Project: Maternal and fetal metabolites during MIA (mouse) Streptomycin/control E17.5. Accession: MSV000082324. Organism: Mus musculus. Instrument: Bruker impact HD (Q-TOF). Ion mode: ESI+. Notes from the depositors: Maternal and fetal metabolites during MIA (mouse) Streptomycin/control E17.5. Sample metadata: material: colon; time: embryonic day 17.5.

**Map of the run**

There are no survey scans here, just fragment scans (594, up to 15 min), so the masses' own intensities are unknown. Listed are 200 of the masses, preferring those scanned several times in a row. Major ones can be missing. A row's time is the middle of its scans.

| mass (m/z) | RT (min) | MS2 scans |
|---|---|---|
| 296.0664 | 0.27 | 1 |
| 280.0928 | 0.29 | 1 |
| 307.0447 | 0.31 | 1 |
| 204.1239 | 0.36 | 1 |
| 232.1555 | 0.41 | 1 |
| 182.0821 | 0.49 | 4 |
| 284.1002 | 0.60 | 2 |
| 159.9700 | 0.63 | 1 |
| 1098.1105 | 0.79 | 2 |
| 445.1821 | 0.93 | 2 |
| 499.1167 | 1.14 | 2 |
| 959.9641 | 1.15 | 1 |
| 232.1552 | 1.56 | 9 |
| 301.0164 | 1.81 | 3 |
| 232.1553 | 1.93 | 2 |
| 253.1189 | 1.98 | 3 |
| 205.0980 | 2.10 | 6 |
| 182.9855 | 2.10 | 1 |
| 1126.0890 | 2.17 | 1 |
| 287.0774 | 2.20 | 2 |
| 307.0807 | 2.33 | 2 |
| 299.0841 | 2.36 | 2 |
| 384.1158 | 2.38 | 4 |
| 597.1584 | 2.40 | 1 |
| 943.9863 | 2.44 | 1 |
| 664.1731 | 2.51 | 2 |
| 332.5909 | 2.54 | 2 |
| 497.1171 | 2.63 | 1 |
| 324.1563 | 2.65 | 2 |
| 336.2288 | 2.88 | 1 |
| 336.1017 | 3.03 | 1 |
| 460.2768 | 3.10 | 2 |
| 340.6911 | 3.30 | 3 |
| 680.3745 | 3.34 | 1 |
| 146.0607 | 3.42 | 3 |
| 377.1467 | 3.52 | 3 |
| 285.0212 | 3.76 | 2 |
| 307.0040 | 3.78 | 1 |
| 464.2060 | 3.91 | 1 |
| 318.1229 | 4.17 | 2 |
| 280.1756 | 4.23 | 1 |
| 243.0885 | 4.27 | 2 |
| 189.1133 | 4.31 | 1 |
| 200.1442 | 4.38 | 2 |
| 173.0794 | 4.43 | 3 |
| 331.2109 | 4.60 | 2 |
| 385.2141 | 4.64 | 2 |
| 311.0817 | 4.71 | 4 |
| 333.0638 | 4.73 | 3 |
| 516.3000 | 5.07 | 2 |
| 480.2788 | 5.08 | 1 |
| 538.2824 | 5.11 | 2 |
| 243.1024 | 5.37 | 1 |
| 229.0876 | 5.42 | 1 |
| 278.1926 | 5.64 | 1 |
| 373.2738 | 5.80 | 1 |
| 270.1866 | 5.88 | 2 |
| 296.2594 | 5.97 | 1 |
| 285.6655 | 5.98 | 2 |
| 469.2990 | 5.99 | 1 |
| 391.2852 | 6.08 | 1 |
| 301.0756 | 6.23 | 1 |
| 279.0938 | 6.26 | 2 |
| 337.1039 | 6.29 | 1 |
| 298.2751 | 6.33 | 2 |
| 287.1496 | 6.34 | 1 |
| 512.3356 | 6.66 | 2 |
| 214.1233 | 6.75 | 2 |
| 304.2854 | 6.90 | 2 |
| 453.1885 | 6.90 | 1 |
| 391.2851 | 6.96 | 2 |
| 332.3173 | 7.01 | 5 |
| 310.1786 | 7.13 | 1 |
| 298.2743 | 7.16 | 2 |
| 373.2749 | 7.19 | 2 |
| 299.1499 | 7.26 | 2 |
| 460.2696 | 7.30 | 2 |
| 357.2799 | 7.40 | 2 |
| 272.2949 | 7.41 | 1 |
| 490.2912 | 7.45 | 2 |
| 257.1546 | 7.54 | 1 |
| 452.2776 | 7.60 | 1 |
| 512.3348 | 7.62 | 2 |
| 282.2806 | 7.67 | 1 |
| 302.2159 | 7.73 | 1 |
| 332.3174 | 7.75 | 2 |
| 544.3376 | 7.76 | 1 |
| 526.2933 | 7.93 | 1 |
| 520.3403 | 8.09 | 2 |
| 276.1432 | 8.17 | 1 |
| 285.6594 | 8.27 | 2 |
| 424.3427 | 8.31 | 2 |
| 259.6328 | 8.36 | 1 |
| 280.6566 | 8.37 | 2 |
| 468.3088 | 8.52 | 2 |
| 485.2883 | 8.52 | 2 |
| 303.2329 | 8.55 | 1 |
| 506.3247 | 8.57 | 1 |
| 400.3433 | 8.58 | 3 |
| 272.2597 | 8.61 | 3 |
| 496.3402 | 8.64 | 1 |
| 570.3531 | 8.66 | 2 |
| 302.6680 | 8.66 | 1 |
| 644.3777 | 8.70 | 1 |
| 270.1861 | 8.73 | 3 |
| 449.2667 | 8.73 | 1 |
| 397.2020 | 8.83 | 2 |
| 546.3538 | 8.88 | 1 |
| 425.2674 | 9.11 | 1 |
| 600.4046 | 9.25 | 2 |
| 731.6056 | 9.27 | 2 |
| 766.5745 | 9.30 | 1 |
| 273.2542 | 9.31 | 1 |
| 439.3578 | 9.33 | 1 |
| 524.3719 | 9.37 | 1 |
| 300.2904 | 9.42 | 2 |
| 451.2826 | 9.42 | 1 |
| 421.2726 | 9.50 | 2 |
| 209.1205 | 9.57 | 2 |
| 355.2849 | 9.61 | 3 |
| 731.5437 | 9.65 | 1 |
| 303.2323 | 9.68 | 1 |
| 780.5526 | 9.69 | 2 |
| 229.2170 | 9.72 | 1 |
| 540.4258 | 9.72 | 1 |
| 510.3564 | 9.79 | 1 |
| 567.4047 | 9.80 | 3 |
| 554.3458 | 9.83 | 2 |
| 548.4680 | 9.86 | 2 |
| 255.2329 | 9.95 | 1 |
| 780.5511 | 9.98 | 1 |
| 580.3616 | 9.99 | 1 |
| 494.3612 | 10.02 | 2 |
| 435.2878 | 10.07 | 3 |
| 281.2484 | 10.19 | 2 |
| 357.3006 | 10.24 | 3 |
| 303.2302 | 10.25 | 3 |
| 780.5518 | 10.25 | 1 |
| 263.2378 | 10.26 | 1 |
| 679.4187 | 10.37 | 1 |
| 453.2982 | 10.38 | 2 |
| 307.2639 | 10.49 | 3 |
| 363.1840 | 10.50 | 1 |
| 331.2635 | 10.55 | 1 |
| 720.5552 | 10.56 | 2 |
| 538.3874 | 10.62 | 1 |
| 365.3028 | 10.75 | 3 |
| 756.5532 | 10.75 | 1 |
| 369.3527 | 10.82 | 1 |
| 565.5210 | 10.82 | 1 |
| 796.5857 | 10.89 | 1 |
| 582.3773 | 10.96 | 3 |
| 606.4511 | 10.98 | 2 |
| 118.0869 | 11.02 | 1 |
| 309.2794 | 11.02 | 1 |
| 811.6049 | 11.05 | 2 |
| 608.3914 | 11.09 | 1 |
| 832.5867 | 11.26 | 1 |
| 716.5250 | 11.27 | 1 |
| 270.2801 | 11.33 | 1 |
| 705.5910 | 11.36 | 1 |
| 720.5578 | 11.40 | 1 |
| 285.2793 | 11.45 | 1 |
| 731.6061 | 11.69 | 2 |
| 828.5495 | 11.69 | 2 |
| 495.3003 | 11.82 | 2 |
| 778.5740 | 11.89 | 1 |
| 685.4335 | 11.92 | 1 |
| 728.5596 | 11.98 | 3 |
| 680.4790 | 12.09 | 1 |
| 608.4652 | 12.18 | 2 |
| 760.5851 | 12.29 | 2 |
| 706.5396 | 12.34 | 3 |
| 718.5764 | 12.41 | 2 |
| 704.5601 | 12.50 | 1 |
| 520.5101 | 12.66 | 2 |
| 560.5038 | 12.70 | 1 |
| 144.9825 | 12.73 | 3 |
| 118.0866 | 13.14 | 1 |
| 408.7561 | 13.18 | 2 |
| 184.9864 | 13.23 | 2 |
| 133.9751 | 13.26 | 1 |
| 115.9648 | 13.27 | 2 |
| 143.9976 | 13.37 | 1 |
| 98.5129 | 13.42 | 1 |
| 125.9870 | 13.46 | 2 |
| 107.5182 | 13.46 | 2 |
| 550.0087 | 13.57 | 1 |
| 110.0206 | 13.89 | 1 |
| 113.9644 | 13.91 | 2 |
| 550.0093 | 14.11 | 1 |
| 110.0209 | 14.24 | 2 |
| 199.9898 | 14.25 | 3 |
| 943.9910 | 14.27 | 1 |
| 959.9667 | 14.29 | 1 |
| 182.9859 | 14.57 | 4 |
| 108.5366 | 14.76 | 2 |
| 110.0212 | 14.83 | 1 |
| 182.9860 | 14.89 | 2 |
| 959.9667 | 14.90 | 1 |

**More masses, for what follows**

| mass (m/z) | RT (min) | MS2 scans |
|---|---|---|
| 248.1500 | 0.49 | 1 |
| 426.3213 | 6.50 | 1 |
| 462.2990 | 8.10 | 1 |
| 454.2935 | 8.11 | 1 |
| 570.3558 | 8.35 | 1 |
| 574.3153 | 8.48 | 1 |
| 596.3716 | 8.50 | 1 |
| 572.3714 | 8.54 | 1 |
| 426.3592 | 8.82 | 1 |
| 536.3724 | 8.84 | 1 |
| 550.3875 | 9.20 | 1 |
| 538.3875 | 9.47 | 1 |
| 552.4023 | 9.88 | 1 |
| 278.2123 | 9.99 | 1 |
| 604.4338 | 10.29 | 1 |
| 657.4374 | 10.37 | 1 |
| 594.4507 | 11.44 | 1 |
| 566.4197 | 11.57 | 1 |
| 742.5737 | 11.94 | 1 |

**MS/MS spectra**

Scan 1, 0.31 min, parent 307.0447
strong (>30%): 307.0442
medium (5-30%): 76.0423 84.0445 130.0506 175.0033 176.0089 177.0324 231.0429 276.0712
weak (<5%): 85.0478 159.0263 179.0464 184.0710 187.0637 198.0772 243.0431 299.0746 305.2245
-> [M+K]+ of C10H12N4O5; best candidate, uncertain: Inosine, O=c1nc[nH]c2c1ncn2C1OC(CO)C(O)C1O. Another ion of the same compound would help confirm this.
Assigned peaks:
  m/z 84.0445 C4H6NO+
  m/z 130.0506 C5H8NO3+ (loss of C5H4KN3O2)
  m/z 177.0324 C8H10KO2+ (loss of C2H2N4O3)
  m/z 179.0464 C8H7N2O3+ (loss of C2H5KN2O2)
  m/z 187.0637 C9H12KN2+ (loss of CN2O5)
  m/z 198.0772 C9H12NO4+ (loss of CKN3O)
  m/z 307.0442 precursor

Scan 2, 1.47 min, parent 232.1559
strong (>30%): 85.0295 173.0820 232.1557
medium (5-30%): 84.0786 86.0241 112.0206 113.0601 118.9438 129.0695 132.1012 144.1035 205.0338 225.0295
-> Lipid: CAR 4:0 (C11H21NO4, [M+H]+).
Assigned peaks:
  m/z 85.0295 C4H5O2+ (loss of C7H17NO2)
  m/z 86.0241 C3H4NO2+ (loss of C8H18O2)
  m/z 113.0601 C6H9O2+ (loss of C5H13NO2)
  m/z 129.0695 C10H9+
  m/z 173.0820 C8H13O4+ (loss of C3H9N)
  m/z 232.1557 precursor

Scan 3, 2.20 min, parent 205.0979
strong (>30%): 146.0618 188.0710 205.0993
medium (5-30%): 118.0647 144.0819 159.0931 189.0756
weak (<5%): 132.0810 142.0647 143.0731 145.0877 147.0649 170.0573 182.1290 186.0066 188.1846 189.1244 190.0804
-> C11H12N2O2, seen as [M+H]+. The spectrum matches Tryptophan, NC(Cc1c[nH]c2ccccc12)C(=O)O (MSI level 2). Alternative with the same formula: O=C(O)CNCc1c[nH]c2ccccc12. Belongs to Indoles and derivatives.
Assigned peaks:
  m/z 118.0647 C8H8N+ (loss of C3H5NO2)
  m/z 132.0810 C9H10N+ (loss of C2H3NO2)
  m/z 142.0647 C10H8N+ (loss of CH5NO2)
  m/z 144.0819 C10H10N+ (loss of CH3NO2)
  m/z 159.0931 C10H11N2+ (loss of CH2O2)
  m/z 188.0710 C11H10NO2+ (loss of NH3)
  m/z 205.0993 precursor

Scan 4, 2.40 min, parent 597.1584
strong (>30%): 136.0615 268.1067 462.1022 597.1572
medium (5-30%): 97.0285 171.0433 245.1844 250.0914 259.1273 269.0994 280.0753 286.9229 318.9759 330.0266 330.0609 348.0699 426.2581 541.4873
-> Tentatively Nc1ncnc2c1ncn2C1OC(COP(=O)(O)OC2C(CO)OC(n3cnc4c(N)ncnc43)C2O)C(O)C1O or a related isomer (C20H25N10O10P, [M+H]+). Class: Purine nucleotides.
Assigned peaks:
  m/z 97.0285 C5H5O2+
  m/z 597.1572 precursor
Possible structures for C20H25N10O10P [M+H]+ (probability):
  Nc1ncnc2c1ncn2C1OC(COP(=O)(O)OC2C(CO)OC(n3cnc4c(N)ncnc43)C2O)C(O)C1O: 0.23
  Nc1ncnc2c1ncn2C1OC(COP(=O)(O)OC2C(O)C(CO)OC2n2cnc3c(N)ncnc32)C(O)C1O: 0.22
  Nc1ncnc2c1ncn2C1OC(COP(=O)(O)OCC2OC(n3cnc4c(N)ncnc43)C(O)C2O)C(O)C1O: 0.05
  Nc1ncnc2c1ncn2C1OC(CO)C(OP(=O)(O)OC2C(CO)OC(n3cnc4c(N)ncnc43)C2O)C1O: 0.05
  Nc1nc2c(ncn2C2OC(CO)C(O)C2OP(=O)(O)OCC2OC(n3cnc4c(N)ncnc43)CC2O)c(=O)[nH]1: 0.04
  none of these: 0.41

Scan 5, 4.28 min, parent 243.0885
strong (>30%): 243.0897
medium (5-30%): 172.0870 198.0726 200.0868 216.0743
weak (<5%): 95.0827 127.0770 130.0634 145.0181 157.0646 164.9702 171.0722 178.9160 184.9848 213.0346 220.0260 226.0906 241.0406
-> Likely lumichrome, Cc1cc2nc3[nH]c(=O)[nH]c(=O)c3nc2cc1C or a close isomer (C12H10N4O2, [M+H]+).

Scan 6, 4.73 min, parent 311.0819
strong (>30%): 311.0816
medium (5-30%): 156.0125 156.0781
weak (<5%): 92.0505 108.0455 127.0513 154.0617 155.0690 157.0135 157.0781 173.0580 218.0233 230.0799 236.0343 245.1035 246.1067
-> C12H14N4O4S, seen as [M+H]+. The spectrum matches Sulfadimethoxine, COc1cc(NS(=O)(=O)c2ccc(N)cc2)nc(OC)n1 (MSI level 2). Could also be Sulfadoxine (COc1ncnc(NS(=O)(=O)c2ccc(N)cc2)c1OC). Compound class: Benzenoids / Benzene and substituted derivatives.
Assigned peaks:
  m/z 92.0505 C6H6N+
  m/z 108.0455 C6H6NO+
  m/z 127.0513 C5H7N2O2+ (loss of C7H8N2O2S)
  m/z 154.0617 C6H8N3O2+ (loss of C6H7NO2S)
  m/z 156.0125 C6H6NO2S+ (loss of C6H9N3O2)
  m/z 156.0781 C6H10N3O2+ (loss of C6H5NO2S)
  m/z 218.0233 C6H8N3O4S+ (loss of C6H7N)
  m/z 245.1035 C12H13N4O2+ (loss of H2O2S)
  m/z 311.0816 precursor

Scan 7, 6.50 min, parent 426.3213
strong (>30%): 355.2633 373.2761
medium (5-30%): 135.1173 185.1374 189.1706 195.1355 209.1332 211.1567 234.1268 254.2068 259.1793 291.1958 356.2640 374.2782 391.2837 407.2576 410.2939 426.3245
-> Likely cholic acid, CC(CCC(=O)O)C1CCC2C3C(O)CC4CC(O)CCC4(C)C3CC(O)C12C or a close isomer (C24H40O5, [M+NH4]+). Class: Steroids and steroid derivatives.
Assigned peaks:
  m/z 135.1173 C10H15+
  m/z 209.1332 C16H17+
  m/z 355.2633 C24H35O2+
  m/z 373.2761 C24H37O3+ (loss of 2 H2O + NH3)
  m/z 426.3245 precursor
Possible structures for C24H40O5 [M+NH4]+ (probability):
  cholic acid, CC(CCC(=O)O)C1CCC2C3C(O)CC4CC(O)CCC4(C)C3CC(O)C12C: 0.15
  1,3,12-Trihydroxycholan-24-oic acid, CC(CCC(=O)O)C1CCC2C3CCC4CC(O)CC(O)C4(C)C3CC(O)C12C: 0.05
  1beta,3alpha,7alpha-Trihydroxy-5beta-cholan-24-oic Acid, CC(CCC(=O)O)C1CCC2C3C(O)CC4CC(O)CC(O)C4(C)C3CCC12C: 0.05
  avicholic acid, CC(CCC(=O)O)C1C(O)CC2C3C(O)CC4CC(O)CCC4(C)C3CCC21C: 0.04
  none of these: 0.71

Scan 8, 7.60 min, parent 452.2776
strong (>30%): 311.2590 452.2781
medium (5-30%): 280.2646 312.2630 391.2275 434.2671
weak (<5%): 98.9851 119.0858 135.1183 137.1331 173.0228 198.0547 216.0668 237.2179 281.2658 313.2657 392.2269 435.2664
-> LPE 16:1, C21H42NO7P, [M+H]+; lysophosphatidylethanolamine by its class-specific fragments.
Assigned peaks:
  m/z 280.2646 C18H34NO+ (loss of C3H9O6P)
  m/z 311.2590 C19H35O3+ (loss of C2H8NO4P)
  m/z 391.2275 C19H36O6P+ (loss of C2H7NO)
  m/z 434.2671 C21H41NO6P+ (loss of H2O)
  m/z 452.2781 precursor

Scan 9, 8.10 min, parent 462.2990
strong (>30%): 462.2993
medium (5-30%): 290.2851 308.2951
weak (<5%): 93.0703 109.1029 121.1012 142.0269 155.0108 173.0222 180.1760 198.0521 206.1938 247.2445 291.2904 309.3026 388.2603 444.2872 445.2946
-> Probably LPE O-18:3, C23H44NO6P, as [M+H]+.
Assigned peaks:
  m/z 121.1012 C9H13+
  m/z 142.0269 C2H9NO4P+
  m/z 155.0108 C3H8O5P+
  m/z 173.0222 C3H10O6P+
  m/z 180.1760 C12H22N+
  m/z 290.2851 C20H36N+ (loss of C3H9O6P)
  m/z 308.2951 C20H38NO+ (loss of C3H7O5P)
  m/z 444.2872 C23H43NO5P+ (loss of H2O)
  m/z 462.2993 precursor

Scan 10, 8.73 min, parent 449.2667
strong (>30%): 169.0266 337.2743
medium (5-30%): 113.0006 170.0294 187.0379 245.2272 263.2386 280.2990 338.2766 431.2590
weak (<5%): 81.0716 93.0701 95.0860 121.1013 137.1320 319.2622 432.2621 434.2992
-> Tentatively CCCCCC=CCC=CCCCCCCCC(=O)OCC(O)COP(=O)(O)OC or a related isomer (C22H41O7P, [M+H]+). Class: Glycerophospholipids.
Assigned peaks:
  m/z 113.0006 CH6O4P+
  m/z 121.1013 C9H13+
  m/z 169.0266 C4H10O5P+
  m/z 187.0379 C4H12O6P+
  m/z 245.2272 C18H29+
  m/z 263.2386 C18H31O+ (loss of C4H11O6P)
  m/z 337.2743 C21H37O3+ (loss of CH5O4P)
  m/z 431.2590 C22H40O6P+ (loss of H2O)
Possible structures for C22H41O7P [M+H]+ (probability):
  CCCCCC=CCC=CCCCCCCCC(=O)OCC(O)COP(=O)(O)OC: 0.34
  CCCCCC=CCC=CCCCCCCCC(=O)OC(CO)COP(=O)(O)OC (in silico): 0.04
  none of these: 0.62

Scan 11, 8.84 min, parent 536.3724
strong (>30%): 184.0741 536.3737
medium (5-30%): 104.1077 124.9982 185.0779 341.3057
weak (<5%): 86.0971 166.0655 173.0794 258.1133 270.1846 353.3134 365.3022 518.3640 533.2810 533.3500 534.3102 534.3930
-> LPC 19:1, C27H54NO7P, [M+H]+; lysophosphatidylcholine by its class-specific fragments.
Assigned peaks:
  m/z 104.1077 C5H14NO+
  m/z 184.0741 C5H15NO4P+
  m/z 341.3057 C21H41O3+ (loss of C6H14NO4P)
  m/z 518.3640 C27H53NO6P+ (loss of H2O)
  m/z 536.3737 precursor

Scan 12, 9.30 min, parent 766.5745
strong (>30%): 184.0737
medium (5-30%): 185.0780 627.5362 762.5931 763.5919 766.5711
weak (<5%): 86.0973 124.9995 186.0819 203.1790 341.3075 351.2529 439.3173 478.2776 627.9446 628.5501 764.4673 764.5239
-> Level 3: PC O-36:5 | C44H80NO7P | [M+H]+.
Assigned peaks:
  m/z 184.0737 C5H15NO4P+
  m/z 351.2529 C21H35O4+
  m/z 627.5362 C41H71O4+ (loss of C3H10NO3P)
  m/z 766.5711 precursor

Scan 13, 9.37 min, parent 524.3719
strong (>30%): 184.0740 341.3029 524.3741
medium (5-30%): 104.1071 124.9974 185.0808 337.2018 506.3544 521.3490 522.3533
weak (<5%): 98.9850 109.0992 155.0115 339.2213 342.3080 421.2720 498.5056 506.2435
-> LPC 18:0, C26H54NO7P, [M+H]+; lysophosphatidylcholine by its class-specific fragments. The spectrum gives chain length, not branching or attachment site.
Assigned peaks:
  m/z 104.1071 C5H14NO+
  m/z 184.0740 C5H15NO4P+
  m/z 185.0808 C9H13O4+
  m/z 524.3741 precursor

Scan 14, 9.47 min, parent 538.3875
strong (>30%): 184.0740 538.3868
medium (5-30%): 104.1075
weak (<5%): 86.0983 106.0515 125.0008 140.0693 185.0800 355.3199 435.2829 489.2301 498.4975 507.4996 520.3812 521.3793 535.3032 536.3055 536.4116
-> LPC 19:0, C27H56NO7P, [M+H]+; lysophosphatidylcholine by its class-specific fragments.
Assigned peaks:
  m/z 104.1075 C5H14NO+
  m/z 125.0008 C2H6O4P+
  m/z 184.0740 C5H15NO4P+
  m/z 538.3868 precursor

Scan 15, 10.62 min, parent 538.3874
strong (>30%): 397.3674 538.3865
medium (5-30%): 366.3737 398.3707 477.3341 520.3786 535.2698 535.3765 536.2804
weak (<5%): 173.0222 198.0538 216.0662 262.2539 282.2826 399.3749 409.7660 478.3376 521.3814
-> LPE 22:0, C27H56NO7P, [M+H]+; lysophosphatidylethanolamine by its class-specific fragments. Branching and the place of the chain on the backbone are not determined.
Assigned peaks:
  m/z 198.0538 C5H13NO5P+
  m/z 262.2539 C18H32N+
  m/z 366.3737 C24H48NO+ (loss of C3H9O6P)
  m/z 397.3674 C25H49O3+ (loss of C2H8NO4P)
  m/z 477.3341 C25H50O6P+ (loss of C2H7NO)
  m/z 520.3786 C27H55NO6P+ (loss of H2O)
  m/z 538.3865 precursor

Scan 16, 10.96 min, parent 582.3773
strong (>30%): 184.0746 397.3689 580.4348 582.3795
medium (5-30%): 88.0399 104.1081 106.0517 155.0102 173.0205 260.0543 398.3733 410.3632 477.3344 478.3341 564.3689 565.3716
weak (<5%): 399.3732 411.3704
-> Probably LPS 22:0, C28H56NO9P, as [M+H]+.
Assigned peaks:
  m/z 88.0399 C3H6NO2+
  m/z 104.1081 C5H14NO+
  m/z 155.0102 C3H8O5P+
  m/z 184.0746 C5H15NO4P+
  m/z 260.0543 C6H15NO8P+
  m/z 397.3689 C25H49O3+ (loss of C3H8NO6P)
  m/z 410.3632 C25H48NO3+ (loss of C3H9O6P)
  m/z 477.3344 C25H50O6P+ (loss of C3H7NO3)
  m/z 564.3689 C28H55NO8P+ (loss of H2O)
  m/z 582.3795 precursor

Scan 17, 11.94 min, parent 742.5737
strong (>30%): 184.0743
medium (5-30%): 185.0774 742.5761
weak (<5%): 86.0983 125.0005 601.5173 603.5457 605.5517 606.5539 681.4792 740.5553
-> Level 3: PC O-34:3 | C42H80NO7P | [M+H]+.
Assigned peaks:
  m/z 184.0743 C5H15NO4P+
  m/z 605.5517 C39H73O4+ (loss of C3H8NO3P)
  m/z 742.5761 precursor

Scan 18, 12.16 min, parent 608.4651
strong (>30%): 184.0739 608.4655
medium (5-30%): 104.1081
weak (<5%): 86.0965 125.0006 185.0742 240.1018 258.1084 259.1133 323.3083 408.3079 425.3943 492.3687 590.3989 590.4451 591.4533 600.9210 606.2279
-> [M+H]+ of LPC 24:0, C32H66NO7P (rule-based lipid annotation).
Assigned peaks:
  m/z 104.1081 C5H14NO+
  m/z 125.0006 C2H6O4P+
  m/z 184.0739 C5H15NO4P+
  m/z 608.4655 precursor

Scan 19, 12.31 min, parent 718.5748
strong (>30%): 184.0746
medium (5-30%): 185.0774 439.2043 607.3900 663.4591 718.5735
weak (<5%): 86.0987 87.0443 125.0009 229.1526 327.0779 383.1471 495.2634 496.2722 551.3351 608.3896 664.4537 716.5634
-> Level 3: PC O-32:1 | C40H80NO7P | [M+H]+. Only the total of carbons and double bonds is known.
Assigned peaks:
  m/z 184.0746 C5H15NO4P+
  m/z 718.5735 precursor

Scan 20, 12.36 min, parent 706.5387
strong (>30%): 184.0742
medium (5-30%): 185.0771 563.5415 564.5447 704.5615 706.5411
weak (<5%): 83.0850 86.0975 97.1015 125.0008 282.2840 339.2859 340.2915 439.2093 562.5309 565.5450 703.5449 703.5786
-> Fragments are those of a phosphatidylcholine. Mass fits PC 30:0, C38H76NO8P, as [M+H]+. Sum composition; the individual chains are not resolved.
Assigned peaks:
  m/z 184.0742 C5H15NO4P+
  m/z 563.5415 C37H71O3+ (loss of CH6NO5P)
  m/z 706.5411 precursor

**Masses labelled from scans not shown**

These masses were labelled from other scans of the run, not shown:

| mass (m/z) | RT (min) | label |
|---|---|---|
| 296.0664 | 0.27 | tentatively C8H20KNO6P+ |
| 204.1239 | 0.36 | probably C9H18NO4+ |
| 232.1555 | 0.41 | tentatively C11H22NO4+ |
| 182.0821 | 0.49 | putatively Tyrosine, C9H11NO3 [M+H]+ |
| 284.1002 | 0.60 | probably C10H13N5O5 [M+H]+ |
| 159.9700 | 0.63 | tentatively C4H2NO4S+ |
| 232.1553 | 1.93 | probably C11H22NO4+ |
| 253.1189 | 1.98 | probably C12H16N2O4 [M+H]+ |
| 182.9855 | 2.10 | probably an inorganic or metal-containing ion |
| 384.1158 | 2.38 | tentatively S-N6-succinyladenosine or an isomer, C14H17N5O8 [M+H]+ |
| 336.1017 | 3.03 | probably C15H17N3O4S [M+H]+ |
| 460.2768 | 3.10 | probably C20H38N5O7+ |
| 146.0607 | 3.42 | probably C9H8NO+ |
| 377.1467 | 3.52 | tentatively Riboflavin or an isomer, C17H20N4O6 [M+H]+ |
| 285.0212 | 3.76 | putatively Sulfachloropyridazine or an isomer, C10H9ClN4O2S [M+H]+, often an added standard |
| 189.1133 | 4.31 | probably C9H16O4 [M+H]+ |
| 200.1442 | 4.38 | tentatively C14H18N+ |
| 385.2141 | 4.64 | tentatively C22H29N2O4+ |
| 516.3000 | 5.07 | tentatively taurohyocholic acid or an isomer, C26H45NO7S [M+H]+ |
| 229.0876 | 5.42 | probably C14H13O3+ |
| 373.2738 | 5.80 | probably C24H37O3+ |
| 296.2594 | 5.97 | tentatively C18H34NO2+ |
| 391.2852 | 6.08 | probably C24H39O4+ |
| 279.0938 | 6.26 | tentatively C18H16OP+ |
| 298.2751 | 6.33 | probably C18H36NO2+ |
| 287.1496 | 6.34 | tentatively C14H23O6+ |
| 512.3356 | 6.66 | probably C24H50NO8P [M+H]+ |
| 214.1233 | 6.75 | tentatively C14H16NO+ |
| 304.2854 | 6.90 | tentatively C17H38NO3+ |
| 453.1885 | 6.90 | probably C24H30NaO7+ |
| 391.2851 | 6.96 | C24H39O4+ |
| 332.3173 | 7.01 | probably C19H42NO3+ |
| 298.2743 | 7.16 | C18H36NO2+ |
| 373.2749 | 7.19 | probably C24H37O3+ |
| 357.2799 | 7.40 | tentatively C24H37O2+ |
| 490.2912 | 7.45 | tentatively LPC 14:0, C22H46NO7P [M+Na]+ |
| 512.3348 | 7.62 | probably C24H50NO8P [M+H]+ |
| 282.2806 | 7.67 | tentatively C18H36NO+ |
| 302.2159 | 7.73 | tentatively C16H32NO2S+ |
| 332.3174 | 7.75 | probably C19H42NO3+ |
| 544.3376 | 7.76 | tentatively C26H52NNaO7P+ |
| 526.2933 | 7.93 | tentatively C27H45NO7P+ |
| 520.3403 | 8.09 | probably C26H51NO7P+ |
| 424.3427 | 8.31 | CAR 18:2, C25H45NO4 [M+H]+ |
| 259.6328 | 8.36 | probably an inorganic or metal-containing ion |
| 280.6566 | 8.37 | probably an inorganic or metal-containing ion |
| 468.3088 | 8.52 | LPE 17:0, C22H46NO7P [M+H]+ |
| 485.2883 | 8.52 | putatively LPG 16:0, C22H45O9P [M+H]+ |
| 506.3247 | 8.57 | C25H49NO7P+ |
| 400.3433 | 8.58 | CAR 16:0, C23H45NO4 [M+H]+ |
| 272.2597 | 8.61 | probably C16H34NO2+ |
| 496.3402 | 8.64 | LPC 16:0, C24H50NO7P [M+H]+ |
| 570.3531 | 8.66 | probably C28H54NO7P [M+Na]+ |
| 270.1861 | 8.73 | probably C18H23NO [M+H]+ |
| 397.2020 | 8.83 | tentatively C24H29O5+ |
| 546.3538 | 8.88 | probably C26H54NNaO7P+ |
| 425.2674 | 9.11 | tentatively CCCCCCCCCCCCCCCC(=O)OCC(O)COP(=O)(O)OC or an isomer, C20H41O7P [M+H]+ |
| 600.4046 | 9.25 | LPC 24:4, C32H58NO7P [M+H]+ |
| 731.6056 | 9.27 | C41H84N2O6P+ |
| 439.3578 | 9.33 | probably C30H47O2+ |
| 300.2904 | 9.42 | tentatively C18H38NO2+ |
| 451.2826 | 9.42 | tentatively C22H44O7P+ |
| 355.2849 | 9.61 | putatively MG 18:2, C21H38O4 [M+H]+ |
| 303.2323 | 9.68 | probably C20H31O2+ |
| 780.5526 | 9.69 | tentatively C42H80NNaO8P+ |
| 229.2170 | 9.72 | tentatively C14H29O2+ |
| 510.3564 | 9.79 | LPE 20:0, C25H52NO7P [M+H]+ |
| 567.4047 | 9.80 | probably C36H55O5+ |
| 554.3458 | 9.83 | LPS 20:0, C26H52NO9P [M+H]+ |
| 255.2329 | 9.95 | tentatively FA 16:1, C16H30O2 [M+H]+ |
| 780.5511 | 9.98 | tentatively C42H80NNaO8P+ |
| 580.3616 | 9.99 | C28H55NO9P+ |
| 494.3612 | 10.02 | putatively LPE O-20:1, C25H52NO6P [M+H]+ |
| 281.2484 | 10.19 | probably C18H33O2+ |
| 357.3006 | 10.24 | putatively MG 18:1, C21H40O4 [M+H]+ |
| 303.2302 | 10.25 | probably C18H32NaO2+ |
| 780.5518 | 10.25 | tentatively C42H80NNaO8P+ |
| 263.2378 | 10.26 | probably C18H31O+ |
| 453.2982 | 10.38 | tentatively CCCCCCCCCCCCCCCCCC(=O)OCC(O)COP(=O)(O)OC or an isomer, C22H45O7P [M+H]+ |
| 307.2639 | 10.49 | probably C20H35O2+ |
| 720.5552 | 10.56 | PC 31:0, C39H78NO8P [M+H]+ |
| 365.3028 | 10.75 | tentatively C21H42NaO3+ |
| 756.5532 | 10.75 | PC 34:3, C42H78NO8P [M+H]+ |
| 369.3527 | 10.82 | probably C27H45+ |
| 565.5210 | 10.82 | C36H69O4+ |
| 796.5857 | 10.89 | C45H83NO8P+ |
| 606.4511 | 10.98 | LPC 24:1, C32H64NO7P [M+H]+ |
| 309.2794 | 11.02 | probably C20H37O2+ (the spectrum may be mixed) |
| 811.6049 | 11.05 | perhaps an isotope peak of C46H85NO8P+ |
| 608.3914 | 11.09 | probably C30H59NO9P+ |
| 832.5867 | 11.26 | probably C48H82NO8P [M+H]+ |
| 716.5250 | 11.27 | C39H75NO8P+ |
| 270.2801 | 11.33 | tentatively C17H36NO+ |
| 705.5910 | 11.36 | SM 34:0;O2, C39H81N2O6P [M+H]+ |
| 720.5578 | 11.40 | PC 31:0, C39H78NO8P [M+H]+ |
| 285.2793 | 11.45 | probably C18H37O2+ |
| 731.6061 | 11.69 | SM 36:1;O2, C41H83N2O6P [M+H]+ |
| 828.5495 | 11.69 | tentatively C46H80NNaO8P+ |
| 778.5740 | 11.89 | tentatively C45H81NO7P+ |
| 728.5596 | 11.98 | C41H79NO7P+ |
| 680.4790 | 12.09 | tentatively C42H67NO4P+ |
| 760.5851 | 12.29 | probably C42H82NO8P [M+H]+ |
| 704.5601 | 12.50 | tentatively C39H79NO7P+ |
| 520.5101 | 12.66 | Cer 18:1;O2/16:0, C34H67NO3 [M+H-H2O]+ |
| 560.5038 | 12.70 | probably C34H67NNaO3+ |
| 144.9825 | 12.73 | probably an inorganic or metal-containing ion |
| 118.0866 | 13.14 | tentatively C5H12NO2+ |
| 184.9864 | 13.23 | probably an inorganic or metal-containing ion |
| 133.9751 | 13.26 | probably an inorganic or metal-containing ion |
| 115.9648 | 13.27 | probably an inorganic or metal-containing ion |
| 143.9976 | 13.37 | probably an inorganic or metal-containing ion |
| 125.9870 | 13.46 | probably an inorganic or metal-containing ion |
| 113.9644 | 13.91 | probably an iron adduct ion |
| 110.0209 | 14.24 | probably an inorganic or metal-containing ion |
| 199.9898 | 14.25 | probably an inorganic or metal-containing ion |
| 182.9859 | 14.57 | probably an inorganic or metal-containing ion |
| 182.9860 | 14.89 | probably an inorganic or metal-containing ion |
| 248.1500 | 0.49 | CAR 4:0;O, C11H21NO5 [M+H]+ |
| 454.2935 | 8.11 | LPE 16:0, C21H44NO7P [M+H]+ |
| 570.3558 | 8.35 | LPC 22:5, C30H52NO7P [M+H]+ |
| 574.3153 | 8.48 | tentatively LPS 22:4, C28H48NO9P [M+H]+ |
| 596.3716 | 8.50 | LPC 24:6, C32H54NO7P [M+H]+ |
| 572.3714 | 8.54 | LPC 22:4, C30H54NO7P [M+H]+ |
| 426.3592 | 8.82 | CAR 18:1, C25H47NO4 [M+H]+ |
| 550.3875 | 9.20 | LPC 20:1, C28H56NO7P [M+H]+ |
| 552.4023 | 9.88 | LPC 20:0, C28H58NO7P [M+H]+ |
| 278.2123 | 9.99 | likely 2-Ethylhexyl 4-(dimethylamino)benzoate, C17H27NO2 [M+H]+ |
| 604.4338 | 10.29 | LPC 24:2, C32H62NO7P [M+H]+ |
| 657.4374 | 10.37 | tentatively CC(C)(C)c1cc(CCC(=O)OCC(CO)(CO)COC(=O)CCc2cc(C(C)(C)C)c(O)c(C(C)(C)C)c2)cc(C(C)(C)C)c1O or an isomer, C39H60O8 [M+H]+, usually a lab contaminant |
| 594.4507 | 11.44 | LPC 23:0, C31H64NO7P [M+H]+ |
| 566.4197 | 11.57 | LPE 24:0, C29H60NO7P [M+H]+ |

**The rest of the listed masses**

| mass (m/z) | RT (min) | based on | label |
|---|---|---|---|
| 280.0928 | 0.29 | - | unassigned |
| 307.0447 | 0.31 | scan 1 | tentatively Inosine, C10H12N4O5 [M+K]+ |
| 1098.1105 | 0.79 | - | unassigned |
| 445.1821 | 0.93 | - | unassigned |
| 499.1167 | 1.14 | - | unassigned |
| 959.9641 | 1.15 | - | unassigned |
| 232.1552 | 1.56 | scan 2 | CAR 4:0, C11H21NO4 [M+H]+ |
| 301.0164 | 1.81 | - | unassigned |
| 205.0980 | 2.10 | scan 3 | putatively Tryptophan or an isomer, C11H12N2O2 [M+H]+ |
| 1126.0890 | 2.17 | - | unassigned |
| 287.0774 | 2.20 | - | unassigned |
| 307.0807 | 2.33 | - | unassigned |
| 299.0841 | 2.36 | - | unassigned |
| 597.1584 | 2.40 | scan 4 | tentatively Nc1ncnc2c1ncn2C1OC(COP(=O)(O)OC2C(CO)OC(n3cnc4c(N)ncnc43)C2O)C(O)C1O or an isomer, C20H25N10O10P [M+H]+ |
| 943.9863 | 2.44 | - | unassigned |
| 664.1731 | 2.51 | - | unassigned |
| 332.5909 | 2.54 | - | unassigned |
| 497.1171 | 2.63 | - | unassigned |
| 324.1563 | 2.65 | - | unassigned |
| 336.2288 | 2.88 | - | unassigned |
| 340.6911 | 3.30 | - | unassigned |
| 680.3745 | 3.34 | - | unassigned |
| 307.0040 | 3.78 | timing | probably [M+Na]+ of the molecule that gives 285.0212 (putatively Sulfachloropyridazine or an isomer), often an added standard |
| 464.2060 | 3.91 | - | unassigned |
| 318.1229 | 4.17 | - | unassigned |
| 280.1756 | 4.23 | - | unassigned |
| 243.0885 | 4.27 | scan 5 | likely lumichrome or an isomer, C12H10N4O2 [M+H]+ |
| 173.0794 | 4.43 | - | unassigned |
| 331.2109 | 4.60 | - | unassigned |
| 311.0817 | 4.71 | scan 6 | putatively Sulfadimethoxine or an isomer, C12H14N4O4S [M+H]+, often an added standard |
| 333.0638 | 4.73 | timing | probably [M+Na]+ of the molecule that gives 311.0817 (putatively Sulfadimethoxine or an isomer), often an added standard |
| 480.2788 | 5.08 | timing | probably [M+H-2H2O]+ of the molecule that gives 516.3000 (tentatively taurohyocholic acid or an isomer) |
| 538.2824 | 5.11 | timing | probably [M+Na]+ of the molecule that gives 516.3000 (tentatively taurohyocholic acid or an isomer) |
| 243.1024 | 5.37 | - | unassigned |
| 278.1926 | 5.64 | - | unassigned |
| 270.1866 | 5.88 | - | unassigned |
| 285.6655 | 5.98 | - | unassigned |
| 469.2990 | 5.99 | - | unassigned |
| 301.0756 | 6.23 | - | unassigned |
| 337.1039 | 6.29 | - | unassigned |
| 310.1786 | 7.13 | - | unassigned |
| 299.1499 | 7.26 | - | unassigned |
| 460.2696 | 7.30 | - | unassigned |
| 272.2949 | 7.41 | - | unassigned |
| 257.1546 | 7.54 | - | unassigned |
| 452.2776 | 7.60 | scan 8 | LPE 16:1, C21H42NO7P [M+H]+ |
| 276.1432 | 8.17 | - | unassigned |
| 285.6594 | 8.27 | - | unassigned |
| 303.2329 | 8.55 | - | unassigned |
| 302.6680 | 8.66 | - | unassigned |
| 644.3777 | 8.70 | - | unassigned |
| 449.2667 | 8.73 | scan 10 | tentatively CCCCCC=CCC=CCCCCCCCC(=O)OCC(O)COP(=O)(O)OC or an isomer, C22H41O7P [M+H]+ |
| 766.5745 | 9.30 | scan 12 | PC O-36:5, C44H80NO7P [M+H]+ |
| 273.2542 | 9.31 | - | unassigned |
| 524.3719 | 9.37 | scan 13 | LPC 18:0, C26H54NO7P [M+H]+ |
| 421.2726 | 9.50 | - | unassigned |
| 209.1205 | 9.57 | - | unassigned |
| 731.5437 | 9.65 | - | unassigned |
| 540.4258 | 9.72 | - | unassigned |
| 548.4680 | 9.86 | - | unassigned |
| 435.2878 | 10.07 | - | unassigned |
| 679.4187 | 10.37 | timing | probably [M+Na]+ of the molecule that gives 657.4374 (C39H60O8), usually a lab contaminant |
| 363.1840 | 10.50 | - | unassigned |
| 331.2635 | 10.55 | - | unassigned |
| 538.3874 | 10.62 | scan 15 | LPE 22:0, C27H56NO7P [M+H]+ |
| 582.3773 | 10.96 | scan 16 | likely LPS 22:0, C28H56NO9P [M+H]+ |
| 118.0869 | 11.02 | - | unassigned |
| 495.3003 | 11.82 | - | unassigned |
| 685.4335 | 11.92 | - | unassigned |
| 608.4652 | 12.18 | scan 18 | LPC 24:0, C32H66NO7P [M+H]+ |
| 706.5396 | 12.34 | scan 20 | PC 30:0, C38H76NO8P [M+H]+ |
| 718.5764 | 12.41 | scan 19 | PC O-32:1, C40H80NO7P [M+H]+ |
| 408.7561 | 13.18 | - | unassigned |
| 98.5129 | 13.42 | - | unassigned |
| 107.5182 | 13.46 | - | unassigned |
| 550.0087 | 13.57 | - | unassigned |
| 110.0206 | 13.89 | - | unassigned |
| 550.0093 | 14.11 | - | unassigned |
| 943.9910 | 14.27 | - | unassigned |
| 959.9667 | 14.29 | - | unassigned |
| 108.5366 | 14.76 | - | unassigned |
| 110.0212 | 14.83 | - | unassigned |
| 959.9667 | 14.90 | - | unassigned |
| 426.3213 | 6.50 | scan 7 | likely cholic acid or an isomer, C24H40O5 [M+NH4]+ |
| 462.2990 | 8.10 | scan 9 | likely LPE O-18:3, C23H44NO6P [M+H]+ |
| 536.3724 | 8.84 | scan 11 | LPC 19:1, C27H54NO7P [M+H]+ |
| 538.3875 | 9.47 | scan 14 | LPC 19:0, C27H56NO7P [M+H]+ |
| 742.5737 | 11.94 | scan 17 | PC O-34:3, C42H80NO7P [M+H]+ |

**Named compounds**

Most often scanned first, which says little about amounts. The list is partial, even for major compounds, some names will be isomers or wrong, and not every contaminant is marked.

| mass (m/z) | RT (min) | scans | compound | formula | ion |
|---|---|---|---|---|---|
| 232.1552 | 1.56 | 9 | CAR 4:0 | C11H21NO4 | [M+H]+ |
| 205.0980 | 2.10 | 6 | putatively Tryptophan or an isomer | C11H12N2O2 | [M+H]+ |
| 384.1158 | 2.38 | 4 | tentatively S-N6-succinyladenosine or an isomer | C14H17N5O8 | [M+H]+ |
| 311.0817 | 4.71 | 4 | putatively Sulfadimethoxine or an isomer, often an added standard | C12H14N4O4S | [M+H]+ |
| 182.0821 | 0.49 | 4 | putatively Tyrosine | C9H11NO3 | [M+H]+ |
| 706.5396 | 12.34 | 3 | PC 30:0 | C38H76NO8P | [M+H]+ |
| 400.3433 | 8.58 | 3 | CAR 16:0 | C23H45NO4 | [M+H]+ |
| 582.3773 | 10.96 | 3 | likely LPS 22:0 | C28H56NO9P | [M+H]+ |
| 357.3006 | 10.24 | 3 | putatively MG 18:1 | C21H40O4 | [M+H]+ |
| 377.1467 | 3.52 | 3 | tentatively Riboflavin or an isomer | C17H20N4O6 | [M+H]+ |
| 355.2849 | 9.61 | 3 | putatively MG 18:2 | C21H38O4 | [M+H]+ |
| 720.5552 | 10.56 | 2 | PC 31:0 | C39H78NO8P | [M+H]+ |
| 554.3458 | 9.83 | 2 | LPS 20:0 | C26H52NO9P | [M+H]+ |
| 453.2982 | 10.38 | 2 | tentatively CCCCCCCCCCCCCCCCCC(=O)OCC(O)COP(=O)(O)OC or an isomer | C22H45O7P | [M+H]+ |
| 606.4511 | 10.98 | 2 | LPC 24:1 | C32H64NO7P | [M+H]+ |
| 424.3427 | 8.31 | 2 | CAR 18:2 | C25H45NO4 | [M+H]+ |
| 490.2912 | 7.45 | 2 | tentatively LPC 14:0 | C22H46NO7P | [M+Na]+ |
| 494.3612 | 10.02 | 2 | putatively LPE O-20:1 | C25H52NO6P | [M+H]+ |
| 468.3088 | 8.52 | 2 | LPE 17:0 | C22H46NO7P | [M+H]+ |
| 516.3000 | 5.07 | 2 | tentatively taurohyocholic acid or an isomer | C26H45NO7S | [M+H]+ |
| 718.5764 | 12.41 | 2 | PC O-32:1 | C40H80NO7P | [M+H]+ |
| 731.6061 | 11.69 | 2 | SM 36:1;O2 | C41H83N2O6P | [M+H]+ |
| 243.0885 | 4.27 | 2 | likely lumichrome or an isomer | C12H10N4O2 | [M+H]+ |
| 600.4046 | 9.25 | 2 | LPC 24:4 | C32H58NO7P | [M+H]+ |
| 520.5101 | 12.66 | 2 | Cer 18:1;O2/16:0 | C34H67NO3 | [M+H-H2O]+ |
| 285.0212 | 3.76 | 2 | putatively Sulfachloropyridazine or an isomer, often an added standard | C10H9ClN4O2S | [M+H]+ |
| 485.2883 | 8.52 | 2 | putatively LPG 16:0 | C22H45O9P | [M+H]+ |
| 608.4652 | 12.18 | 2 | LPC 24:0 | C32H66NO7P | [M+H]+ |
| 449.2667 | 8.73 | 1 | tentatively CCCCCC=CCC=CCCCCCCCC(=O)OCC(O)COP(=O)(O)OC or an isomer | C22H41O7P | [M+H]+ |
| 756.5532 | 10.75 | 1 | PC 34:3 | C42H78NO8P | [M+H]+ |
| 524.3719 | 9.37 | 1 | LPC 18:0 | C26H54NO7P | [M+H]+ |
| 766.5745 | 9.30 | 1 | PC O-36:5 | C44H80NO7P | [M+H]+ |
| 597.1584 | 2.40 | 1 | tentatively Nc1ncnc2c1ncn2C1OC(COP(=O)(O)OC2C(CO)OC(n3cnc4c(N)ncnc43)C2O)C(O)C1O or an isomer | C20H25N10O10P | [M+H]+ |
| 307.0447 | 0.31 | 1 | tentatively Inosine | C10H12N4O5 | [M+K]+ |
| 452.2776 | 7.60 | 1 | LPE 16:1 | C21H42NO7P | [M+H]+ |
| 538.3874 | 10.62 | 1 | LPE 22:0 | C27H56NO7P | [M+H]+ |
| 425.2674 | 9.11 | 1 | tentatively CCCCCCCCCCCCCCCC(=O)OCC(O)COP(=O)(O)OC or an isomer | C20H41O7P | [M+H]+ |
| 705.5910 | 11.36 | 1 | SM 34:0;O2 | C39H81N2O6P | [M+H]+ |
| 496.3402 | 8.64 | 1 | LPC 16:0 | C24H50NO7P | [M+H]+ |
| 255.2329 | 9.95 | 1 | tentatively FA 16:1 | C16H30O2 | [M+H]+ |
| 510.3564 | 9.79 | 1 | LPE 20:0 | C25H52NO7P | [M+H]+ |
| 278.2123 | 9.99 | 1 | likely 2-Ethylhexyl 4-(dimethylamino)benzoate | C17H27NO2 | [M+H]+ |
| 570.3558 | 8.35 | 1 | LPC 22:5 | C30H52NO7P | [M+H]+ |
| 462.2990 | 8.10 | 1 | likely LPE O-18:3 | C23H44NO6P | [M+H]+ |
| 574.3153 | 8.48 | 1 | tentatively LPS 22:4 | C28H48NO9P | [M+H]+ |
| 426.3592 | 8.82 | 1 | CAR 18:1 | C25H47NO4 | [M+H]+ |
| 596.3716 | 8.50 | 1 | LPC 24:6 | C32H54NO7P | [M+H]+ |
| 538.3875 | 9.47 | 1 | LPC 19:0 | C27H56NO7P | [M+H]+ |
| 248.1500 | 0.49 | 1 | CAR 4:0;O | C11H21NO5 | [M+H]+ |
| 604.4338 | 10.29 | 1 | LPC 24:2 | C32H62NO7P | [M+H]+ |
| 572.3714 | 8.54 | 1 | LPC 22:4 | C30H54NO7P | [M+H]+ |
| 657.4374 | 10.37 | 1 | tentatively CC(C)(C)c1cc(CCC(=O)OCC(CO)(CO)COC(=O)CCc2cc(C(C)(C)C)c(O)c(C(C)(C)C)c2)cc(C(C)(C)C)c1O or an isomer, usually a lab contaminant | C39H60O8 | [M+H]+ |
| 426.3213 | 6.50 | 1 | likely cholic acid or an isomer | C24H40O5 | [M+NH4]+ |
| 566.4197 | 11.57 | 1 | LPE 24:0 | C29H60NO7P | [M+H]+ |
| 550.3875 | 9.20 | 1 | LPC 20:1 | C28H56NO7P | [M+H]+ |
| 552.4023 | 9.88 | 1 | LPC 20:0 | C28H58NO7P | [M+H]+ |
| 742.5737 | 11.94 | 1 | PC O-34:3 | C42H80NO7P | [M+H]+ |
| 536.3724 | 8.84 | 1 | LPC 19:1 | C27H54NO7P | [M+H]+ |
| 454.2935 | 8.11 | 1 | LPE 16:0 | C21H44NO7P | [M+H]+ |
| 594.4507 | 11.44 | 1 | LPC 23:0 | C31H64NO7P | [M+H]+ |